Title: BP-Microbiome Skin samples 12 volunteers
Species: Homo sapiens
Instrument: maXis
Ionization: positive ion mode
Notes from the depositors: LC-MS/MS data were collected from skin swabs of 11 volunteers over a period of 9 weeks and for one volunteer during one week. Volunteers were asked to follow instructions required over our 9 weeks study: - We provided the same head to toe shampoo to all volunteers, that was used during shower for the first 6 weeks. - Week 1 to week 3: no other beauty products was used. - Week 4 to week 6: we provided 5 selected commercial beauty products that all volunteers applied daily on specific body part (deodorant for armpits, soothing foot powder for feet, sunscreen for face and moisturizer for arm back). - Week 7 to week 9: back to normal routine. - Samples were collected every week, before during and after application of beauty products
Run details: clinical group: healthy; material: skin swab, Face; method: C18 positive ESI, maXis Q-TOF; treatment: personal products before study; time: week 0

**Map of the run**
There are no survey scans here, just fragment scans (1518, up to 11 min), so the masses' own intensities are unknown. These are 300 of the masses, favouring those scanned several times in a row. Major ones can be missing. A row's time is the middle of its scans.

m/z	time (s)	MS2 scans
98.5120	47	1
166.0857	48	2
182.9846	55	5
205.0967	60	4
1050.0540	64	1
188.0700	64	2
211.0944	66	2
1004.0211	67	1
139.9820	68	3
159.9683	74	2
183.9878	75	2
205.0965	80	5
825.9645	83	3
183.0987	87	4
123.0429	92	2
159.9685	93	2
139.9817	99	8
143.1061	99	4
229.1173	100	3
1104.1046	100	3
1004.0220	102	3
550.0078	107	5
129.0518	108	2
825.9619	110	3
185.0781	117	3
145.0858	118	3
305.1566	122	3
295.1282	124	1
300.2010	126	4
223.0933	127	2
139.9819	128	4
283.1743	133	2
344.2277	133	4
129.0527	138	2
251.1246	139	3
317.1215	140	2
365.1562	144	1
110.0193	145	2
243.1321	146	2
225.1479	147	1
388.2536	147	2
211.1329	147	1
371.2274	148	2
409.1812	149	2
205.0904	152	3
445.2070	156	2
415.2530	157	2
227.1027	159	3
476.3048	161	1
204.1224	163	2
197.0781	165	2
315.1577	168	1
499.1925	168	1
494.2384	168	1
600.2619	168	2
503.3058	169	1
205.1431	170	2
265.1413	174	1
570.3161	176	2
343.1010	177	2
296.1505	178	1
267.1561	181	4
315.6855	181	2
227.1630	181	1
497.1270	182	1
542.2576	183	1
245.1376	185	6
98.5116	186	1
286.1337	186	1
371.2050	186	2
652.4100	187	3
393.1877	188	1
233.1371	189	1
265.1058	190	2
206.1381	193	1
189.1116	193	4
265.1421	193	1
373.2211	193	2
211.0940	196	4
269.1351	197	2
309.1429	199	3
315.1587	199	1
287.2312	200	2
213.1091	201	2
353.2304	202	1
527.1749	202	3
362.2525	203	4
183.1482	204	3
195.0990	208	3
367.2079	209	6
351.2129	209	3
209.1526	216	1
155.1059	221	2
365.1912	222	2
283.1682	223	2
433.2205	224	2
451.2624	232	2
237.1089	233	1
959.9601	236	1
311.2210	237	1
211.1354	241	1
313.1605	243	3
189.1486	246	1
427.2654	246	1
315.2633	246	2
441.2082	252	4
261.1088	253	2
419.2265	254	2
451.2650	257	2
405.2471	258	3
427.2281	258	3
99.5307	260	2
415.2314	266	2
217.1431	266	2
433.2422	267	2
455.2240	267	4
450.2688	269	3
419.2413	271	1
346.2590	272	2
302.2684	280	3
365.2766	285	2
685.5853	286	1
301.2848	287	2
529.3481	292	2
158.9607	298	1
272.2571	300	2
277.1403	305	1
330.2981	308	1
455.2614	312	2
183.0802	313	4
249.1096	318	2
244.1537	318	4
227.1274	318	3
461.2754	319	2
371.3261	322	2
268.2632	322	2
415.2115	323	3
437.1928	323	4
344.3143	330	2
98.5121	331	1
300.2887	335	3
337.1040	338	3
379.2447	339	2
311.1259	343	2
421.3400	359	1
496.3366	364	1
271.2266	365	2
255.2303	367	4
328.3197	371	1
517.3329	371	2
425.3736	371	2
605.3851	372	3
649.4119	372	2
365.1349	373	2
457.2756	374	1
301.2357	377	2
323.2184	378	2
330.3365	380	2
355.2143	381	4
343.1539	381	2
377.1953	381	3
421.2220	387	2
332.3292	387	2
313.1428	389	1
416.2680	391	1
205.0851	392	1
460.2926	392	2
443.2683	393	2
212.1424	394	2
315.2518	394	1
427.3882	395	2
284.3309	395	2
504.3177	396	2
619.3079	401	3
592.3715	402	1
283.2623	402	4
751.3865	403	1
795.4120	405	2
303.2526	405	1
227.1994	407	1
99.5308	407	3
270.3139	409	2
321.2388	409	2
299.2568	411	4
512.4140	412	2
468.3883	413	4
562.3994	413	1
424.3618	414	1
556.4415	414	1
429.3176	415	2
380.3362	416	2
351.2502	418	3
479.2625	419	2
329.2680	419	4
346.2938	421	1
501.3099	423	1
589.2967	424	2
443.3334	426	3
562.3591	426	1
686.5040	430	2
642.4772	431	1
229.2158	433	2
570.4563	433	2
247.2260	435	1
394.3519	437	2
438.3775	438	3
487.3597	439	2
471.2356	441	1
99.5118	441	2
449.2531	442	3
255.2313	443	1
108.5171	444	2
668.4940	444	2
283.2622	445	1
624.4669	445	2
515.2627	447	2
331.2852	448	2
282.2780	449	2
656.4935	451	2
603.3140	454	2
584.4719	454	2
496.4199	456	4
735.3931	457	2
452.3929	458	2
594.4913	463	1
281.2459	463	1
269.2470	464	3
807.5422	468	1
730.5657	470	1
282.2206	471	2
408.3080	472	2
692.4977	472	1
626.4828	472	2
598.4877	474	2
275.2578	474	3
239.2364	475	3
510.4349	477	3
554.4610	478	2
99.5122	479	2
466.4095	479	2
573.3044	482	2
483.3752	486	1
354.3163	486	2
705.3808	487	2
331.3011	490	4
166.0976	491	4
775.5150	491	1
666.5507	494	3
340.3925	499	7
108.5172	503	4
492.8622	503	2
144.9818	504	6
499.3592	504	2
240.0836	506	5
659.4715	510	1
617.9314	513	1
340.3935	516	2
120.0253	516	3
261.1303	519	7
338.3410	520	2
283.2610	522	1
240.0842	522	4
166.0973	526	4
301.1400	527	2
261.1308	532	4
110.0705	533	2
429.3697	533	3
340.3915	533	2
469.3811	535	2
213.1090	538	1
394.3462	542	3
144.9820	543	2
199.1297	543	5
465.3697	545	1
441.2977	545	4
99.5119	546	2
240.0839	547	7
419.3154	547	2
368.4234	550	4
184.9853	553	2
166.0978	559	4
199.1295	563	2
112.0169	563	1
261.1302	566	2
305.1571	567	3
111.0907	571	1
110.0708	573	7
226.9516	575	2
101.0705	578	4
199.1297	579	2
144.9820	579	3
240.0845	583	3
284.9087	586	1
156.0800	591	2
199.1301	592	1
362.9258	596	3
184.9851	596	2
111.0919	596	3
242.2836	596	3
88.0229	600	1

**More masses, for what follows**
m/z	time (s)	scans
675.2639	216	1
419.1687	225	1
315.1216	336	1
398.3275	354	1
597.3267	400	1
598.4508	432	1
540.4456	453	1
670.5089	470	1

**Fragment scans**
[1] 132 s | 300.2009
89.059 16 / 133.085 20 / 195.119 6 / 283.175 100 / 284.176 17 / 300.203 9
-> C12H26O7, seen as [M+NH4]+; assigned to Hexaethylene glycol, OCCOCCOCCOCCOCCOCCO. (p = 0.91). Likely class: Organooxygen compounds.
Possible structures for C12H26O7 [M+NH4]+ (probability):
- Hexaethylene glycol, OCCOCCOCCOCCOCCOCCO, p=0.91
- none of these, p=0.09
Annotated peaks:
- 89.059 = C4H9O2+ (*CCOCCO)
- 133.085 = C6H13O3+ (*CCOCCOCCO)
- 283.175 = C12H27O7+ (NH3 lost)
- 300.203 = C12H30NO7+ precursor

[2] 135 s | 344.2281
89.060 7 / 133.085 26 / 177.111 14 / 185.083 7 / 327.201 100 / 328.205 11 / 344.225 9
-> C14H30O8, seen as [M+NH4]+; assigned to heptaethylene glycol, OCCOCCOCCOCCOCCOCCOCCO. (p = 0.93). Likely class: Organooxygen compounds.
Possible structures for C14H30O8 [M+NH4]+ (probability):
- heptaethylene glycol, OCCOCCOCCOCCOCCOCCOCCO, p=0.93
- none of these, p=0.07
Annotated peaks:
- 89.060 = C4H9O2+ (*CCOCCO)
- 133.085 = C6H13O3+ (*CCOCCOCCO)
- 177.111 = C8H17O4+ (*CCOCCOCCOCCO)
- 327.201 = C14H31O8+ (NH3 lost)
- 344.225 = C14H34NO8+ precursor

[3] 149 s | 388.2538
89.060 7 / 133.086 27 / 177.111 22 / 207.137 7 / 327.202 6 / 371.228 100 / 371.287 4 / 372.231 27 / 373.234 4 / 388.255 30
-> [M+NH4]+ of C16H34O9, probably Octaethylene glycol, OCCOCCOCCOCCOCCOCCOCCOCCO. (p = 0.86). Likely class: Organooxygen compounds.
Possible structures for C16H34O9 [M+NH4]+ (probability):
- Octaethylene glycol, OCCOCCOCCOCCOCCOCCOCCOCCO, p=0.86
- none of these, p=0.14
Annotated peaks:
- 89.060 = C4H9O2+ (*CCOCCO)
- 133.086 = C6H13O3+ (*CCOCCOCCO)
- 177.111 = C8H17O4+ (*CCOCCOCCOCCO)
- 207.137 = C13H19O2+
- 327.202 = C14H31O8+ (*OCCOCCOCCOCCOCCOCCOCCO)
- 371.228 = C16H35O9+ (NH3 lost)
- 388.255 = C16H38NO9+ precursor

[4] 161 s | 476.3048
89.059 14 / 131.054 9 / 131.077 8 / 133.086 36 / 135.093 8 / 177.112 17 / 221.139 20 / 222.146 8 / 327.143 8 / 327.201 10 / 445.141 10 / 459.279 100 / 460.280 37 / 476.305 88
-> [M+NH4]+ of C20H42O11, probably decaethylene glycol, OCCOCCOCCOCCOCCOCCOCCOCCOCCOCCO. (p = 0.83).
Possible structures for C20H42O11 [M+NH4]+ (probability):
- decaethylene glycol, OCCOCCOCCOCCOCCOCCOCCOCCOCCOCCO, p=0.83
- none of these, p=0.17
Annotated peaks:
- 89.059 = C4H9O2+ (*CCOCCO)
- 133.086 = C6H13O3+ (*CCOCCOCCO)
- 177.112 = C8H17O4+ (*CCOCCOCCOCCO)
- 221.139 = C10H21O5+ (*CCOCCOCCOCCOCCO)
- 327.201 = C14H31O8+ (*OCCOCCOCCOCCOCCOCCOCCO)
- 459.279 = C20H43O11+ (NH3 lost)
- 476.305 = C20H46NO11+ precursor

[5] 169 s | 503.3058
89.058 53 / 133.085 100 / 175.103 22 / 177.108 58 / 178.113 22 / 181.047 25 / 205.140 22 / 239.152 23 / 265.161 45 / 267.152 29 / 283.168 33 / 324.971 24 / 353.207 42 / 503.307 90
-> [M+H]+ of C22H46O12, probably undecaethylene glycol, OCCOCCOCCOCCOCCOCCOCCOCCOCCOCCOCCO. Some main peaks are unassigned, so the spectrum may be mixed.

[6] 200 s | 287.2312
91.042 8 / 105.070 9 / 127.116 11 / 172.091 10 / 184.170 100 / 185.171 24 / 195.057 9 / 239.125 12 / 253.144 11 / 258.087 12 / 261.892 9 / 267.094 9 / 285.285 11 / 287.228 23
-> [M+H]+ of C15H30N2O3, probably carboxymethyl-dimethyl-[3-(octanoylamino)propyl]azanium, CCCCCCCC(=O)NCCC[N+](C)(C)CC(=O)[O-]. A better scan would help confirm this. (p = 0.72).
Possible structures for C15H30N2O3 [M+H]+ (probability):
- carboxymethyl-dimethyl-[3-(octanoylamino)propyl]azanium, CCCCCCCC(=O)NCCC[N+](C)(C)CC(=O)[O-], p=0.72
- none of these, p=0.28
Annotated peaks:
- 105.070 = C8H9+
- 184.170 = C11H22NO+ (*CCCNC(=O)CCCCCCC)

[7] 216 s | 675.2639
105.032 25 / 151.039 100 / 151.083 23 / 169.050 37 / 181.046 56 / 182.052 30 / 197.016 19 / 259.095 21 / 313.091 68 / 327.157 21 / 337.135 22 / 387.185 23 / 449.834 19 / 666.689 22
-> Tentatively COc1cc(CC(CO)C(CO)Cc2ccc(OC3OC(COC(=O)c4ccc(O)c(OC)c4)C(O)C(O)C3O)c(OC)c2)ccc1O or a related isomer (C34H42O14, [M+H]+). (p = 0.52). Likely class: Lignan glycosides. A better scan would help confirm this.
Possible structures for C34H42O14 [M+H]+ (probability):
- COc1cc(CC(CO)C(CO)Cc2ccc(OC3OC(COC(=O)c4ccc(O)c(OC)c4)C(O)C(O)C3O)c(OC)c2)ccc1O, p=0.39
- none of these, p=0.61
Annotated peaks:
- 151.039 = C8H7O3+
- 169.050 = C8H9O4+
- 259.095 = C15H15O4+
- 313.091 = C14H17O8+
- 327.157 = C20H23O4+
- 387.185 = C15H31O11+

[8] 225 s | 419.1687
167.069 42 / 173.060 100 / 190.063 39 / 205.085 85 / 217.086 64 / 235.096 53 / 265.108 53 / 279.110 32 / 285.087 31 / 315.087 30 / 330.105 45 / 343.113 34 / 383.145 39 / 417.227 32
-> Tentatively syringaresinol, COc1cc(C2OCC3C(c4cc(OC)c(O)c(OC)c4)OCC23)cc(OC)c1O (C22H26O8, [M+H]+). Some main peaks are unassigned, so the spectrum may be mixed.

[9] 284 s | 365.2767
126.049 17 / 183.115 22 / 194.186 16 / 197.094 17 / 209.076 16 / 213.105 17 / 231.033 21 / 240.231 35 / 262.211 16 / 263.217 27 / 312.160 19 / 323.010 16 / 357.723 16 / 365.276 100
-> [M+Na]+ of C19H38N2O3: Lauramidopropyl betaine, CCCCCCCCCCCC(=O)NCCC[N+](C)(C)CC(=O)[O-], or an isomer much like it. Some main peaks are unassigned, so the spectrum may be mixed.

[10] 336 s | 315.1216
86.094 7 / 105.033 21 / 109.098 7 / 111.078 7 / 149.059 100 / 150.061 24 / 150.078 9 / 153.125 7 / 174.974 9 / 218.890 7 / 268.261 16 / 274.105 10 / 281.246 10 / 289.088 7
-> Tentatively Diethylene glycol dibenzoate, O=C(OCCOCCOC(=O)c1ccccc1)c1ccccc1 (C18H18O5, [M+H]+). (p = 0.54).
Possible structures for C18H18O5 [M+H]+ (probability):
- Diethylene glycol dibenzoate, O=C(OCCOCCOC(=O)c1ccccc1)c1ccccc1, p=0.54
- none of these, p=0.46
Annotated peaks:
- 105.033 = C7H5O+
- 149.059 = C9H9O2+

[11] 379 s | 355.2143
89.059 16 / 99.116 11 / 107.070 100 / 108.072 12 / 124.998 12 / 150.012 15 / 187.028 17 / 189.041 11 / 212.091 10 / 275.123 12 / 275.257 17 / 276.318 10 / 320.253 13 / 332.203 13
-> [M+H]+ of C16H34O6S; probably 2-(2-dodecoxyethoxy)ethyl hydrogen sulfate, CCCCCCCCCCCCOCCOCCOS(=O)(=O)O or a near isomer. (p = 0.71). Likely class: Organic sulfuric acids and derivatives. A better scan would help confirm this.
Annotated peaks:
- 89.059 = C4H9O2+
- 99.116 = C7H15+
- 107.070 = C4H11O3+
- 187.028 = C4H11O6S+
- 275.257 = C16H35O3+ (SO3 lost)

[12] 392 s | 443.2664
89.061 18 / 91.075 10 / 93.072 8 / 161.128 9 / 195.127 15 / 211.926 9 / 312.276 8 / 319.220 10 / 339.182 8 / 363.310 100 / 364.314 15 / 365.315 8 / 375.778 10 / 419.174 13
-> Tentatively CCCCCCCCCCCCOCCOCCOCCOCCOS(=O)(=O)O or a related isomer (C20H42O8S, [M+H]+). (p = 0.62).
Annotated peaks:
- 89.061 = C4H9O2+
- 91.075 = C4H11O2+
- 339.182 = C15H31O6S+
- 363.310 = C20H43O5+ (SO3 lost)

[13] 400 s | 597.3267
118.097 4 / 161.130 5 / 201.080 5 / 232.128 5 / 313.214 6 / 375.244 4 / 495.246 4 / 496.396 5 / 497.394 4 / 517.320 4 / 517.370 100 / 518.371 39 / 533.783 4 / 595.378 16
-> Tentatively CCCCCCCCCCCCOCCOCCOCCOCCOCCOCCOCCOS(=O)(=O)O or a related isomer (C26H54O11S, [M+Na]+). (p = 0.67). Likely class: Organic sulfuric acids and derivatives. A better scan would help confirm this.
Annotated peaks:
- 517.320 = C25H50NaO7S+ (CH4O4 lost)
- 517.370 = C26H54NaO8+ (SO3 lost)

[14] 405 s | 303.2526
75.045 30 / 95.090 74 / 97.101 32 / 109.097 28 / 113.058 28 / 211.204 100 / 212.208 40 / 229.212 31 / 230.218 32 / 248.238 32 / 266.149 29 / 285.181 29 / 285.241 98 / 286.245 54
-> Lipid MG 14:0 (C17H34O4, [M+H]+); chains and positions are not fixed. Some main peaks are unassigned, so the spectrum may be mixed.

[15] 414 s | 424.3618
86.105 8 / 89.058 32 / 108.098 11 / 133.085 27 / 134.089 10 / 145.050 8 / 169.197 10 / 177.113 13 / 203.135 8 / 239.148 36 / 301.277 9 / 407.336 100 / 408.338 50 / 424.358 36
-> Tentatively Laureth-5, CCCCCCCCCCCCOCCOCCOCCOCCOCCO or a related isomer (C22H46O6, [M+NH4]+). A better scan would help confirm this. (p = 0.50).
Annotated peaks:
- 145.050 = C6H9O4+
- 239.148 = C10H23O6+
- 407.336 = C22H47O6+ (NH3 lost)
- 424.358 = C22H50NO6+ precursor

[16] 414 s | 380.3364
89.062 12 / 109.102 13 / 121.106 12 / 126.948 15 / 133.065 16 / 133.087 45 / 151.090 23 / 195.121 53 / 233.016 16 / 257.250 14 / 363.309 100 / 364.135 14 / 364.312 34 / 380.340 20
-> [M+NH4]+ of C20H42O5; probably 3,6,9,12-Tetraoxatetracosan-1-ol, CCCCCCCCCCCCOCCOCCOCCOCCO or a near isomer.

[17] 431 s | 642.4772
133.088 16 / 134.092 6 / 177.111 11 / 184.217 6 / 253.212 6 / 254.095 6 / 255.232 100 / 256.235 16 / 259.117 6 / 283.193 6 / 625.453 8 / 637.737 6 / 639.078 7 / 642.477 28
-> Tentatively CCCCCCCCCCCCCC(=O)OCCOCCOCCOCCOCCOCCOCCOCCOCCO or a related isomer (C32H64O11, [M+NH4]+). (p = 0.68). Likely class: Fatty Acyls. A better scan would help confirm this.
Annotated peaks:
- 177.111 = C8H17O4+
- 255.232 = C16H31O2+
- 259.117 = C12H19O6+
- 625.453 = C32H65O11+ (NH3 lost)
- 642.477 = C32H68NO11+ precursor

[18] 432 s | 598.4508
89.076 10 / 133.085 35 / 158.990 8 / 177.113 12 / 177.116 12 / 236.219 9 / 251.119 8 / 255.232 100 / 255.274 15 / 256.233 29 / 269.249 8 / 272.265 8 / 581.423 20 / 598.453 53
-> Tentatively CCCCCCCCCCCCCC(=O)OCCOCCOCCOCCOCCOCCOCCOCCO or a related isomer (C30H60O10, [M+NH4]+). (p = 0.69). Likely class: Fatty Acyls. A better scan would help confirm this.
Annotated peaks:
- 133.085 = C6H13O3+
- 177.113 = C8H17O4+
- 255.232 = C16H31O2+
- 269.249 = C17H33O2+
- 581.423 = C30H61O10+ (NH3 lost)
- 598.453 = C30H64NO10+ precursor

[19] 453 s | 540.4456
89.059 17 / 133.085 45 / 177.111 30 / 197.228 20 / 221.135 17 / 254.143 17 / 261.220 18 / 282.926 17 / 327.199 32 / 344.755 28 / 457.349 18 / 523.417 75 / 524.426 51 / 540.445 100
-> Tentatively CCCCCCCCCCCCCCOCCOCCOCCOCCOCCOCCOCCO or a related isomer (C28H58O8, [M+NH4]+).

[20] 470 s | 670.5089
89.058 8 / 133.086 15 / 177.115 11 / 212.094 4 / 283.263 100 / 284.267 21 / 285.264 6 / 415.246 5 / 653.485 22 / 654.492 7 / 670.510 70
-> Tentatively CCCCCCCCCCCCCCCC(=O)OCCOCCOCCOCCOCCOCCOCCOCCOCCO or a related isomer (C34H68O11, [M+NH4]+). (p = 0.66). Likely class: Fatty Acyls.
Annotated peaks:
- 133.086 = C6H13O3+
- 283.263 = C18H35O2+
- 653.485 = C34H69O11+ (NH3 lost)
- 670.510 = C34H72NO11+ precursor

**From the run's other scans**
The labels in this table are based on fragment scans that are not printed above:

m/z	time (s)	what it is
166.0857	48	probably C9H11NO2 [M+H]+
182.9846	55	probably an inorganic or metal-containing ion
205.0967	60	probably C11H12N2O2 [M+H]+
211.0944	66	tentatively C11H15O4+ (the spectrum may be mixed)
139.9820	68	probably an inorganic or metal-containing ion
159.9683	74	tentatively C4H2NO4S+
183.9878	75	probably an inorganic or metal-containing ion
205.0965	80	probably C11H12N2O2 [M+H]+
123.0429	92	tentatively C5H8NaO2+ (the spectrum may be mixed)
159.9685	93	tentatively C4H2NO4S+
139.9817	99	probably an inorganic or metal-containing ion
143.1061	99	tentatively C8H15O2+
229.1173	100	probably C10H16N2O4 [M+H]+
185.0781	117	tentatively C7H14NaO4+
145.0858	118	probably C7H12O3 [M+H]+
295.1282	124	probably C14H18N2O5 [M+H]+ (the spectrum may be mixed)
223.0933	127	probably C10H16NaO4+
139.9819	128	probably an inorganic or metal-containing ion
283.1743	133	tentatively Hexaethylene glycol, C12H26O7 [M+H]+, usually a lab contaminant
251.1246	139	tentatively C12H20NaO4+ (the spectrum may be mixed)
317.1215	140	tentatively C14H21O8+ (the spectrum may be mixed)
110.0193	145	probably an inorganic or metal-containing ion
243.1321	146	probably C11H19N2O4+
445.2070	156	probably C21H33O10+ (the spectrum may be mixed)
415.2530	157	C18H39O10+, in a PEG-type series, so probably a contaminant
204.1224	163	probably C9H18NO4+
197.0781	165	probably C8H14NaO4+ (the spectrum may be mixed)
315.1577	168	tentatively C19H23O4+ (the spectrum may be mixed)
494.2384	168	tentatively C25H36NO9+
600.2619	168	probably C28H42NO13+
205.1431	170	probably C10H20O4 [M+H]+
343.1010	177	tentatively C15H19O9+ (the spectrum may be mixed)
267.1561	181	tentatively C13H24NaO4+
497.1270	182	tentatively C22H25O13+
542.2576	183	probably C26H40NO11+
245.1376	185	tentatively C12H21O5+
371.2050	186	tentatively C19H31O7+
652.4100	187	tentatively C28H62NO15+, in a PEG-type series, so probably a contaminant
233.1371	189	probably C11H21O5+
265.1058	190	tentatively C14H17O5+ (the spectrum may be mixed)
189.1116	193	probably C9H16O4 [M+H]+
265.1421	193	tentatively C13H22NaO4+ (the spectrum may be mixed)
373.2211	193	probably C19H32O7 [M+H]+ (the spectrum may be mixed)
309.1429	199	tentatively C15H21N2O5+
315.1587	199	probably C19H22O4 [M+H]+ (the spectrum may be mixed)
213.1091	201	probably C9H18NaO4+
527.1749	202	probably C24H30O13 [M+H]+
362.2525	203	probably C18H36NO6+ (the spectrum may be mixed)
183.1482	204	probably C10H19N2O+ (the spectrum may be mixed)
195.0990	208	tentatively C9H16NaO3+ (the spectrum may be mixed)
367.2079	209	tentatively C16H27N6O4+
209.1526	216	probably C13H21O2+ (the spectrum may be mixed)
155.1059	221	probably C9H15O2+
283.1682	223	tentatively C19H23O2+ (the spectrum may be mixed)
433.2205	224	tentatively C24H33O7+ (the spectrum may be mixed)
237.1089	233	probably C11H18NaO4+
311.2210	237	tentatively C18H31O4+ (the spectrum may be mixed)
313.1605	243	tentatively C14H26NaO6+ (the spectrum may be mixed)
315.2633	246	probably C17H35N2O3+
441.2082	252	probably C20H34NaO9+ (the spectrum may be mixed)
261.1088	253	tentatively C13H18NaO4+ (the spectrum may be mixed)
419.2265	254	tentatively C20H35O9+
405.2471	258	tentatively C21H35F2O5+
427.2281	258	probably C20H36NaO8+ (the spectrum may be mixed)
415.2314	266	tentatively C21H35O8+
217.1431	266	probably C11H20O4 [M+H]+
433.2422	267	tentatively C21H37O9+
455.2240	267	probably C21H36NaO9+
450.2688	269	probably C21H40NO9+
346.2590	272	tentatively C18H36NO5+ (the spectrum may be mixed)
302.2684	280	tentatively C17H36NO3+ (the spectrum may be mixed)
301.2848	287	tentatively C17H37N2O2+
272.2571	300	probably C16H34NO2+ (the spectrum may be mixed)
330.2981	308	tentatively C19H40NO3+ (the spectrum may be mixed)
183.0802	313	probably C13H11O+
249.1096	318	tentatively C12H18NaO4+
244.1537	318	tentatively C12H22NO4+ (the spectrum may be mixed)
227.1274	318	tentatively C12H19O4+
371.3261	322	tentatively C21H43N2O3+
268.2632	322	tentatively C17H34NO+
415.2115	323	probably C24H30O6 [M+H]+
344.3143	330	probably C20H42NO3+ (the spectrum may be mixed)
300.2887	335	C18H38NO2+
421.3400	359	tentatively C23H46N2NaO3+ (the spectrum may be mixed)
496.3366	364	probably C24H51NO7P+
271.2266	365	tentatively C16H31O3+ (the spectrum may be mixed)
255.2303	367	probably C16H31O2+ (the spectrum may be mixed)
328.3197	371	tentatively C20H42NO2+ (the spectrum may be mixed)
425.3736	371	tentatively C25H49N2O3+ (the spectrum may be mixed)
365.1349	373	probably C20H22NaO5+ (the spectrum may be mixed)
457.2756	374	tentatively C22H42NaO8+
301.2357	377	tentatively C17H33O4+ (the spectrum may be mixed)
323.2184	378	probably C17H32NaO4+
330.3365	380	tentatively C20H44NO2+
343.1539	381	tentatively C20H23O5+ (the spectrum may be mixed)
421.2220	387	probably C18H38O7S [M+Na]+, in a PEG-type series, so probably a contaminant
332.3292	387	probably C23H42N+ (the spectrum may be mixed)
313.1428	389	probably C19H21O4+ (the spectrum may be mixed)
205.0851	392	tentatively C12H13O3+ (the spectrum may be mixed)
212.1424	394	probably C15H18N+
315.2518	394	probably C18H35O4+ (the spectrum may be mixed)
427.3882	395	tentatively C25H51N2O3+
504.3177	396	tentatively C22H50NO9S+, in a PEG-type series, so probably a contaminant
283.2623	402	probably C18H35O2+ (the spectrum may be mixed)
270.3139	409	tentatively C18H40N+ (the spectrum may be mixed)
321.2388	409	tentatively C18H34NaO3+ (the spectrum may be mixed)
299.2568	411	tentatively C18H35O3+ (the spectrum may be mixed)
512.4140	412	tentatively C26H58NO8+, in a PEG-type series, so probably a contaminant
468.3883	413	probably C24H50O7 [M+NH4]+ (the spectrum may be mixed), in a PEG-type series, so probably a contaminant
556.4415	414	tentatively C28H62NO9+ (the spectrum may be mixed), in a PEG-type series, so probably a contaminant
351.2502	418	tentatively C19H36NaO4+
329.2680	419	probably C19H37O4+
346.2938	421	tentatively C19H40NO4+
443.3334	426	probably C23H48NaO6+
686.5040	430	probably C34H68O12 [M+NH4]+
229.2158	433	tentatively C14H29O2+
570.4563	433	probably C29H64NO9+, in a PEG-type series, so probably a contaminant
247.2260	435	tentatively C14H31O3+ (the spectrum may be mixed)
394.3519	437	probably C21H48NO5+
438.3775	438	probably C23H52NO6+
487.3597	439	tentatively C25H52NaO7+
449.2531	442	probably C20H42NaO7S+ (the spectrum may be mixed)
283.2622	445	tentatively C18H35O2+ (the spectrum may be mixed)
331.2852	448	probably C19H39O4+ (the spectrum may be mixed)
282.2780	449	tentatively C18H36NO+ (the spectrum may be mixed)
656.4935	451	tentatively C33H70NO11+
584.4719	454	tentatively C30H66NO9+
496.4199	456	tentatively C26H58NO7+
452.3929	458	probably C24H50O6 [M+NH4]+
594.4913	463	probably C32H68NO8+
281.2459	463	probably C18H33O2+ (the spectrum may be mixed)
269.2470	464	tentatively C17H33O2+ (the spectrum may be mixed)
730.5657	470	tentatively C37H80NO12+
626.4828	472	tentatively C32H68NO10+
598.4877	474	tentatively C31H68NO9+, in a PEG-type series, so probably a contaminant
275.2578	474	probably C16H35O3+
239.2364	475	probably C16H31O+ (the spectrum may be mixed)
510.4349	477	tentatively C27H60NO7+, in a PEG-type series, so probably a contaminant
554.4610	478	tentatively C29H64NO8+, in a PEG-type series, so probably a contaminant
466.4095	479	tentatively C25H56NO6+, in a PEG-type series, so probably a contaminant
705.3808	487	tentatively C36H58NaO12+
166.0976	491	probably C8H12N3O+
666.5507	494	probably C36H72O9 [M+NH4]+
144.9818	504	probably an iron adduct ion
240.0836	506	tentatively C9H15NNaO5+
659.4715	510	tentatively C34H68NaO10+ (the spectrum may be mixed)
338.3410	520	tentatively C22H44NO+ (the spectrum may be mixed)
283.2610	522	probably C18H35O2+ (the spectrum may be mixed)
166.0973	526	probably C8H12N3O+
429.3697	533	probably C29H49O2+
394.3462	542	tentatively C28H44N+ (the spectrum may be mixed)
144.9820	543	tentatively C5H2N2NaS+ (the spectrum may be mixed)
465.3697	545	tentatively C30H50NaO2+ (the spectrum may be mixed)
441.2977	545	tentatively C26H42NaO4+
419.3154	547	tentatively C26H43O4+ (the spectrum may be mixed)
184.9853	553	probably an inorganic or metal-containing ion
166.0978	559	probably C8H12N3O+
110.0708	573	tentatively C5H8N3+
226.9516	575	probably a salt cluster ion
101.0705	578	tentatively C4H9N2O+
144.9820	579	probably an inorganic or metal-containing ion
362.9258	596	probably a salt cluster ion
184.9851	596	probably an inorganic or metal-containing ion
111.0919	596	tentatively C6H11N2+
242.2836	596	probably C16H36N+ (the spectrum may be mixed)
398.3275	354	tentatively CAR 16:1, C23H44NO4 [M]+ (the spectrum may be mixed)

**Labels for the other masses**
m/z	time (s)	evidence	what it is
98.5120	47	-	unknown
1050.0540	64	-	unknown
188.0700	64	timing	probably [M+H-NH3]+ of the molecule that gives 205.0967 (C11H12N2O2)
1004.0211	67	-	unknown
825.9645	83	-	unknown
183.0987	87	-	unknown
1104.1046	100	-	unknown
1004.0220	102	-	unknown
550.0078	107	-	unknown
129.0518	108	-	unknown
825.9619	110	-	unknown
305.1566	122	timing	probably [M+Na]+ of the molecule that gives 300.2010 (Hexaethylene glycol), usually a lab contaminant
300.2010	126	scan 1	Hexaethylene glycol, C12H26O7 [M+NH4]+, usually a lab contaminant
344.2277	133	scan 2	heptaethylene glycol, C14H30O8 [M+NH4]+, usually a lab contaminant
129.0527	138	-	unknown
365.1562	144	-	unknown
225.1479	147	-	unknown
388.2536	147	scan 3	likely Octaethylene glycol, C16H34O9 [M+NH4]+, usually a lab contaminant
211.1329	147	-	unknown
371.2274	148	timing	probably [M+H]+ of the molecule that gives 388.2536 (likely Octaethylene glycol), usually a lab contaminant
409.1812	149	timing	probably [M+K]+ of the molecule that gives 388.2536 (likely Octaethylene glycol), usually a lab contaminant
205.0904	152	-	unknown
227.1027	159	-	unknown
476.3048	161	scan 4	likely decaethylene glycol, C20H42O11 [M+NH4]+, usually a lab contaminant
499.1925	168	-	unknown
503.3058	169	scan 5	likely undecaethylene glycol, C22H46O12 [M+H]+ (the spectrum may be mixed), usually a lab contaminant
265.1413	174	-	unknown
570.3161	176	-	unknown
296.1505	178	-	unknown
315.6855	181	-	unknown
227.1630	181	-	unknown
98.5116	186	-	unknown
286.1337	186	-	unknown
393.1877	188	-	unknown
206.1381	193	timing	probably [M+NH4]+ of the molecule that gives 189.1116 (C9H16O4)
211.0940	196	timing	probably [M+Na]+ of the molecule that gives 189.1116 (C9H16O4)
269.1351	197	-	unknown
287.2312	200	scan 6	likely carboxymethyl-dimethyl-[3-(octanoylamino)propyl]azanium, C15H30N2O3 [M+H]+, usually a lab contaminant
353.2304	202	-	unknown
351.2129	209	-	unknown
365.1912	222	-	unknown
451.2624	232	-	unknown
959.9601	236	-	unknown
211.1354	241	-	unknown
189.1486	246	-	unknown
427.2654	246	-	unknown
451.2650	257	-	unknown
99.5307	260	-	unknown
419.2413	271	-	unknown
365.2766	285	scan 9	likely Lauramidopropyl betaine or an isomer, C19H38N2O3 [M+Na]+ (the spectrum may be mixed), usually a lab contaminant
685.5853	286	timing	probably [2M+H]+ of the molecule that gives 365.2766 (likely Lauramidopropyl betaine or an isomer), usually a lab contaminant
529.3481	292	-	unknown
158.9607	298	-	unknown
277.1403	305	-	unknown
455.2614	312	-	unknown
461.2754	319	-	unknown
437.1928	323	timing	probably [M+Na]+ of the molecule that gives 415.2115 (C24H30O6)
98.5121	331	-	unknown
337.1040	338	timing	probably [M+Na]+ of the molecule that gives 315.1216 (tentatively Diethylene glycol dibenzoate), usually a lab contaminant
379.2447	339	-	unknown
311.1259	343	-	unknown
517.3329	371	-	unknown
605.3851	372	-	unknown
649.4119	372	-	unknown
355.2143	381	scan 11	likely 2-(2-dodecoxyethoxy)ethyl hydrogen sulfate or an isomer, C16H34O6S [M+H]+, usually a lab contaminant
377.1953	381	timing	probably [M+Na]+ of the molecule that gives 355.2143 (likely 2-(2-dodecoxyethoxy)ethyl hydrogen sulfate or an isomer), usually a lab contaminant
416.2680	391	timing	probably [M+NH4]+ of the molecule that gives 421.2220 (C18H38O7S), in a PEG-type series, so probably a contaminant
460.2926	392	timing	probably [M+NH4]+ of the molecule that gives 443.2683 (tentatively CCCCCCCCCCCCOCCOCCOCCOCCOS(=O)(=O)O or an isomer), usually a lab contaminant
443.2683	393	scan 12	tentatively CCCCCCCCCCCCOCCOCCOCCOCCOS(=O)(=O)O or an isomer, C20H42O8S [M+H]+, usually a lab contaminant
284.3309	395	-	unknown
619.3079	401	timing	probably [M+2Na-H]+ of the molecule that gives 597.3267 (tentatively CCCCCCCCCCCCOCCOCCOCCOCCOCCOCCOCCOS(=O)(=O)O or an isomer), usually a lab contaminant
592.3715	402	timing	probably [M+NH4]+ of the molecule that gives 597.3267 (tentatively CCCCCCCCCCCCOCCOCCOCCOCCOCCOCCOCCOS(=O)(=O)O or an isomer), usually a lab contaminant
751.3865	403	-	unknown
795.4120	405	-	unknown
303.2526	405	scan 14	likely MG 14:0, C17H34O4 [M+H]+ (the spectrum may be mixed)
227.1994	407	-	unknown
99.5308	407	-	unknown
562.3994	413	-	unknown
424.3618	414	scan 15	tentatively Laureth-5 or an isomer, C22H46O6 [M+NH4]+, usually a lab contaminant
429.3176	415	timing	probably [M+Na]+ of the molecule that gives 424.3618 (tentatively Laureth-5 or an isomer), usually a lab contaminant
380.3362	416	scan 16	likely 3,6,9,12-Tetraoxatetracosan-1-ol or an isomer, C20H42O5 [M+NH4]+, usually a lab contaminant
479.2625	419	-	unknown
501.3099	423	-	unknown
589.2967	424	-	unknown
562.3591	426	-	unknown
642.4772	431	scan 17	tentatively CCCCCCCCCCCCCC(=O)OCCOCCOCCOCCOCCOCCOCCOCCOCCO or an isomer, C32H64O11 [M+NH4]+, usually a lab contaminant
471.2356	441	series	probably an ethoxylated polymer, one of a series 44.026 Da apart in neutral mass
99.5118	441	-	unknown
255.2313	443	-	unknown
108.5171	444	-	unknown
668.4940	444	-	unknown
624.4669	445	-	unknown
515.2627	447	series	probably an ethoxylated polymer, one of a series 44.026 Da apart in neutral mass
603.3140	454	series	probably an ethoxylated polymer, one of a series 44.026 Da apart in neutral mass
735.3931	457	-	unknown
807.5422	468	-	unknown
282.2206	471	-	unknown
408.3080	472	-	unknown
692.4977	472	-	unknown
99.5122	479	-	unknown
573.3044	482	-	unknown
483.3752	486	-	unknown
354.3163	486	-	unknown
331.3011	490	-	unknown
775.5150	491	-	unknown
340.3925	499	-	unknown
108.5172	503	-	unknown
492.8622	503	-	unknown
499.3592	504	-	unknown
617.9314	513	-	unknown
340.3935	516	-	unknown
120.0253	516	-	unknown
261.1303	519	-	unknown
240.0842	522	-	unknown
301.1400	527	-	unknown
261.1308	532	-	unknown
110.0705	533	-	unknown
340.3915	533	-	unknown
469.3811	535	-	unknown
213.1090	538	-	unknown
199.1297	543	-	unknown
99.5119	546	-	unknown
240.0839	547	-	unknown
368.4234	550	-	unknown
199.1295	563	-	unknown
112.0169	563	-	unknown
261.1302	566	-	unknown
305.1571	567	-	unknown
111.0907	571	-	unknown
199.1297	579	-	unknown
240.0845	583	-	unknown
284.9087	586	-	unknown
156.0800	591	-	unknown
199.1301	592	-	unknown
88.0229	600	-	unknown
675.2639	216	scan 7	tentatively COc1cc(CC(CO)C(CO)Cc2ccc(OC3OC(COC(=O)c4ccc(O)c(OC)c4)C(O)C(O)C3O)c(OC)c2)ccc1O or an isomer, C34H42O14 [M+H]+
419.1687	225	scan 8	tentatively syringaresinol, C22H26O8 [M+H]+ (the spectrum may be mixed)
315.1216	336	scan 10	tentatively Diethylene glycol dibenzoate, C18H18O5 [M+H]+, usually a lab contaminant
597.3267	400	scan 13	tentatively CCCCCCCCCCCCOCCOCCOCCOCCOCCOCCOCCOS(=O)(=O)O or an isomer, C26H54O11S [M+Na]+, usually a lab contaminant
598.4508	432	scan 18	tentatively CCCCCCCCCCCCCC(=O)OCCOCCOCCOCCOCCOCCOCCOCCO or an isomer, C30H60O10 [M+NH4]+, usually a lab contaminant
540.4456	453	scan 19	tentatively CCCCCCCCCCCCCCOCCOCCOCCOCCOCCOCCOCCO or an isomer, C28H58O8 [M+NH4]+, usually a lab contaminant
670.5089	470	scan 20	tentatively CCCCCCCCCCCCCCCC(=O)OCCOCCOCCOCCOCCOCCOCCOCCOCCO or an isomer, C34H68O11 [M+NH4]+, usually a lab contaminant

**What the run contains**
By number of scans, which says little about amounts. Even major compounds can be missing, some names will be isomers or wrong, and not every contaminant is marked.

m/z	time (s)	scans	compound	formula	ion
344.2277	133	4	heptaethylene glycol, usually a lab contaminant	C14H30O8	[M+NH4]+
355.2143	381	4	likely 2-(2-dodecoxyethoxy)ethyl hydrogen sulfate or an isomer, usually a lab contaminant	C16H34O6S	[M+H]+
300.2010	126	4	Hexaethylene glycol, usually a lab contaminant	C12H26O7	[M+NH4]+
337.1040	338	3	tentatively Diethylene glycol dibenzoate, usually a lab contaminant	C18H18O5	probably [M+Na]+
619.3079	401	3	tentatively CCCCCCCCCCCCOCCOCCOCCOCCOCCOCCOCCOS(=O)(=O)O or an isomer, usually a lab contaminant	C26H54O11S	probably [M+2Na-H]+
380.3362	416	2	likely 3,6,9,12-Tetraoxatetracosan-1-ol or an isomer, usually a lab contaminant	C20H42O5	[M+NH4]+
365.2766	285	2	likely Lauramidopropyl betaine or an isomer (the spectrum may be mixed), usually a lab contaminant	C19H38N2O3	[M+Na]+
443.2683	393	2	tentatively CCCCCCCCCCCCOCCOCCOCCOCCOS(=O)(=O)O or an isomer, usually a lab contaminant	C20H42O8S	[M+H]+
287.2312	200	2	likely carboxymethyl-dimethyl-[3-(octanoylamino)propyl]azanium, usually a lab contaminant	C15H30N2O3	[M+H]+
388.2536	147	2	likely Octaethylene glycol, usually a lab contaminant	C16H34O9	[M+NH4]+
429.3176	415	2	tentatively Laureth-5 or an isomer, usually a lab contaminant	C22H46O6	probably [M+Na]+
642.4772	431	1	tentatively CCCCCCCCCCCCCC(=O)OCCOCCOCCOCCOCCOCCOCCOCCOCCO or an isomer, usually a lab contaminant	C32H64O11	[M+NH4]+
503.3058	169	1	likely undecaethylene glycol (the spectrum may be mixed), usually a lab contaminant	C22H46O12	[M+H]+
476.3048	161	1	likely decaethylene glycol, usually a lab contaminant	C20H42O11	[M+NH4]+
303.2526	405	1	likely MG 14:0 (the spectrum may be mixed)	C17H34O4	[M+H]+
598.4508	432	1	tentatively CCCCCCCCCCCCCC(=O)OCCOCCOCCOCCOCCOCCOCCOCCO or an isomer, usually a lab contaminant	C30H60O10	[M+NH4]+
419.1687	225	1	tentatively syringaresinol (the spectrum may be mixed)	C22H26O8	[M+H]+
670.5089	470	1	tentatively CCCCCCCCCCCCCCCC(=O)OCCOCCOCCOCCOCCOCCOCCOCCOCCO or an isomer, usually a lab contaminant	C34H68O11	[M+NH4]+
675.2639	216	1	tentatively COc1cc(CC(CO)C(CO)Cc2ccc(OC3OC(COC(=O)c4ccc(O)c(OC)c4)C(O)C(O)C3O)c(OC)c2)ccc1O or an isomer	C34H42O14	[M+H]+
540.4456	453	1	tentatively CCCCCCCCCCCCCCOCCOCCOCCOCCOCCOCCOCCO or an isomer, usually a lab contaminant	C28H58O8	[M+NH4]+
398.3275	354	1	tentatively CAR 16:1 (the spectrum may be mixed)	C23H44NO4	[M]+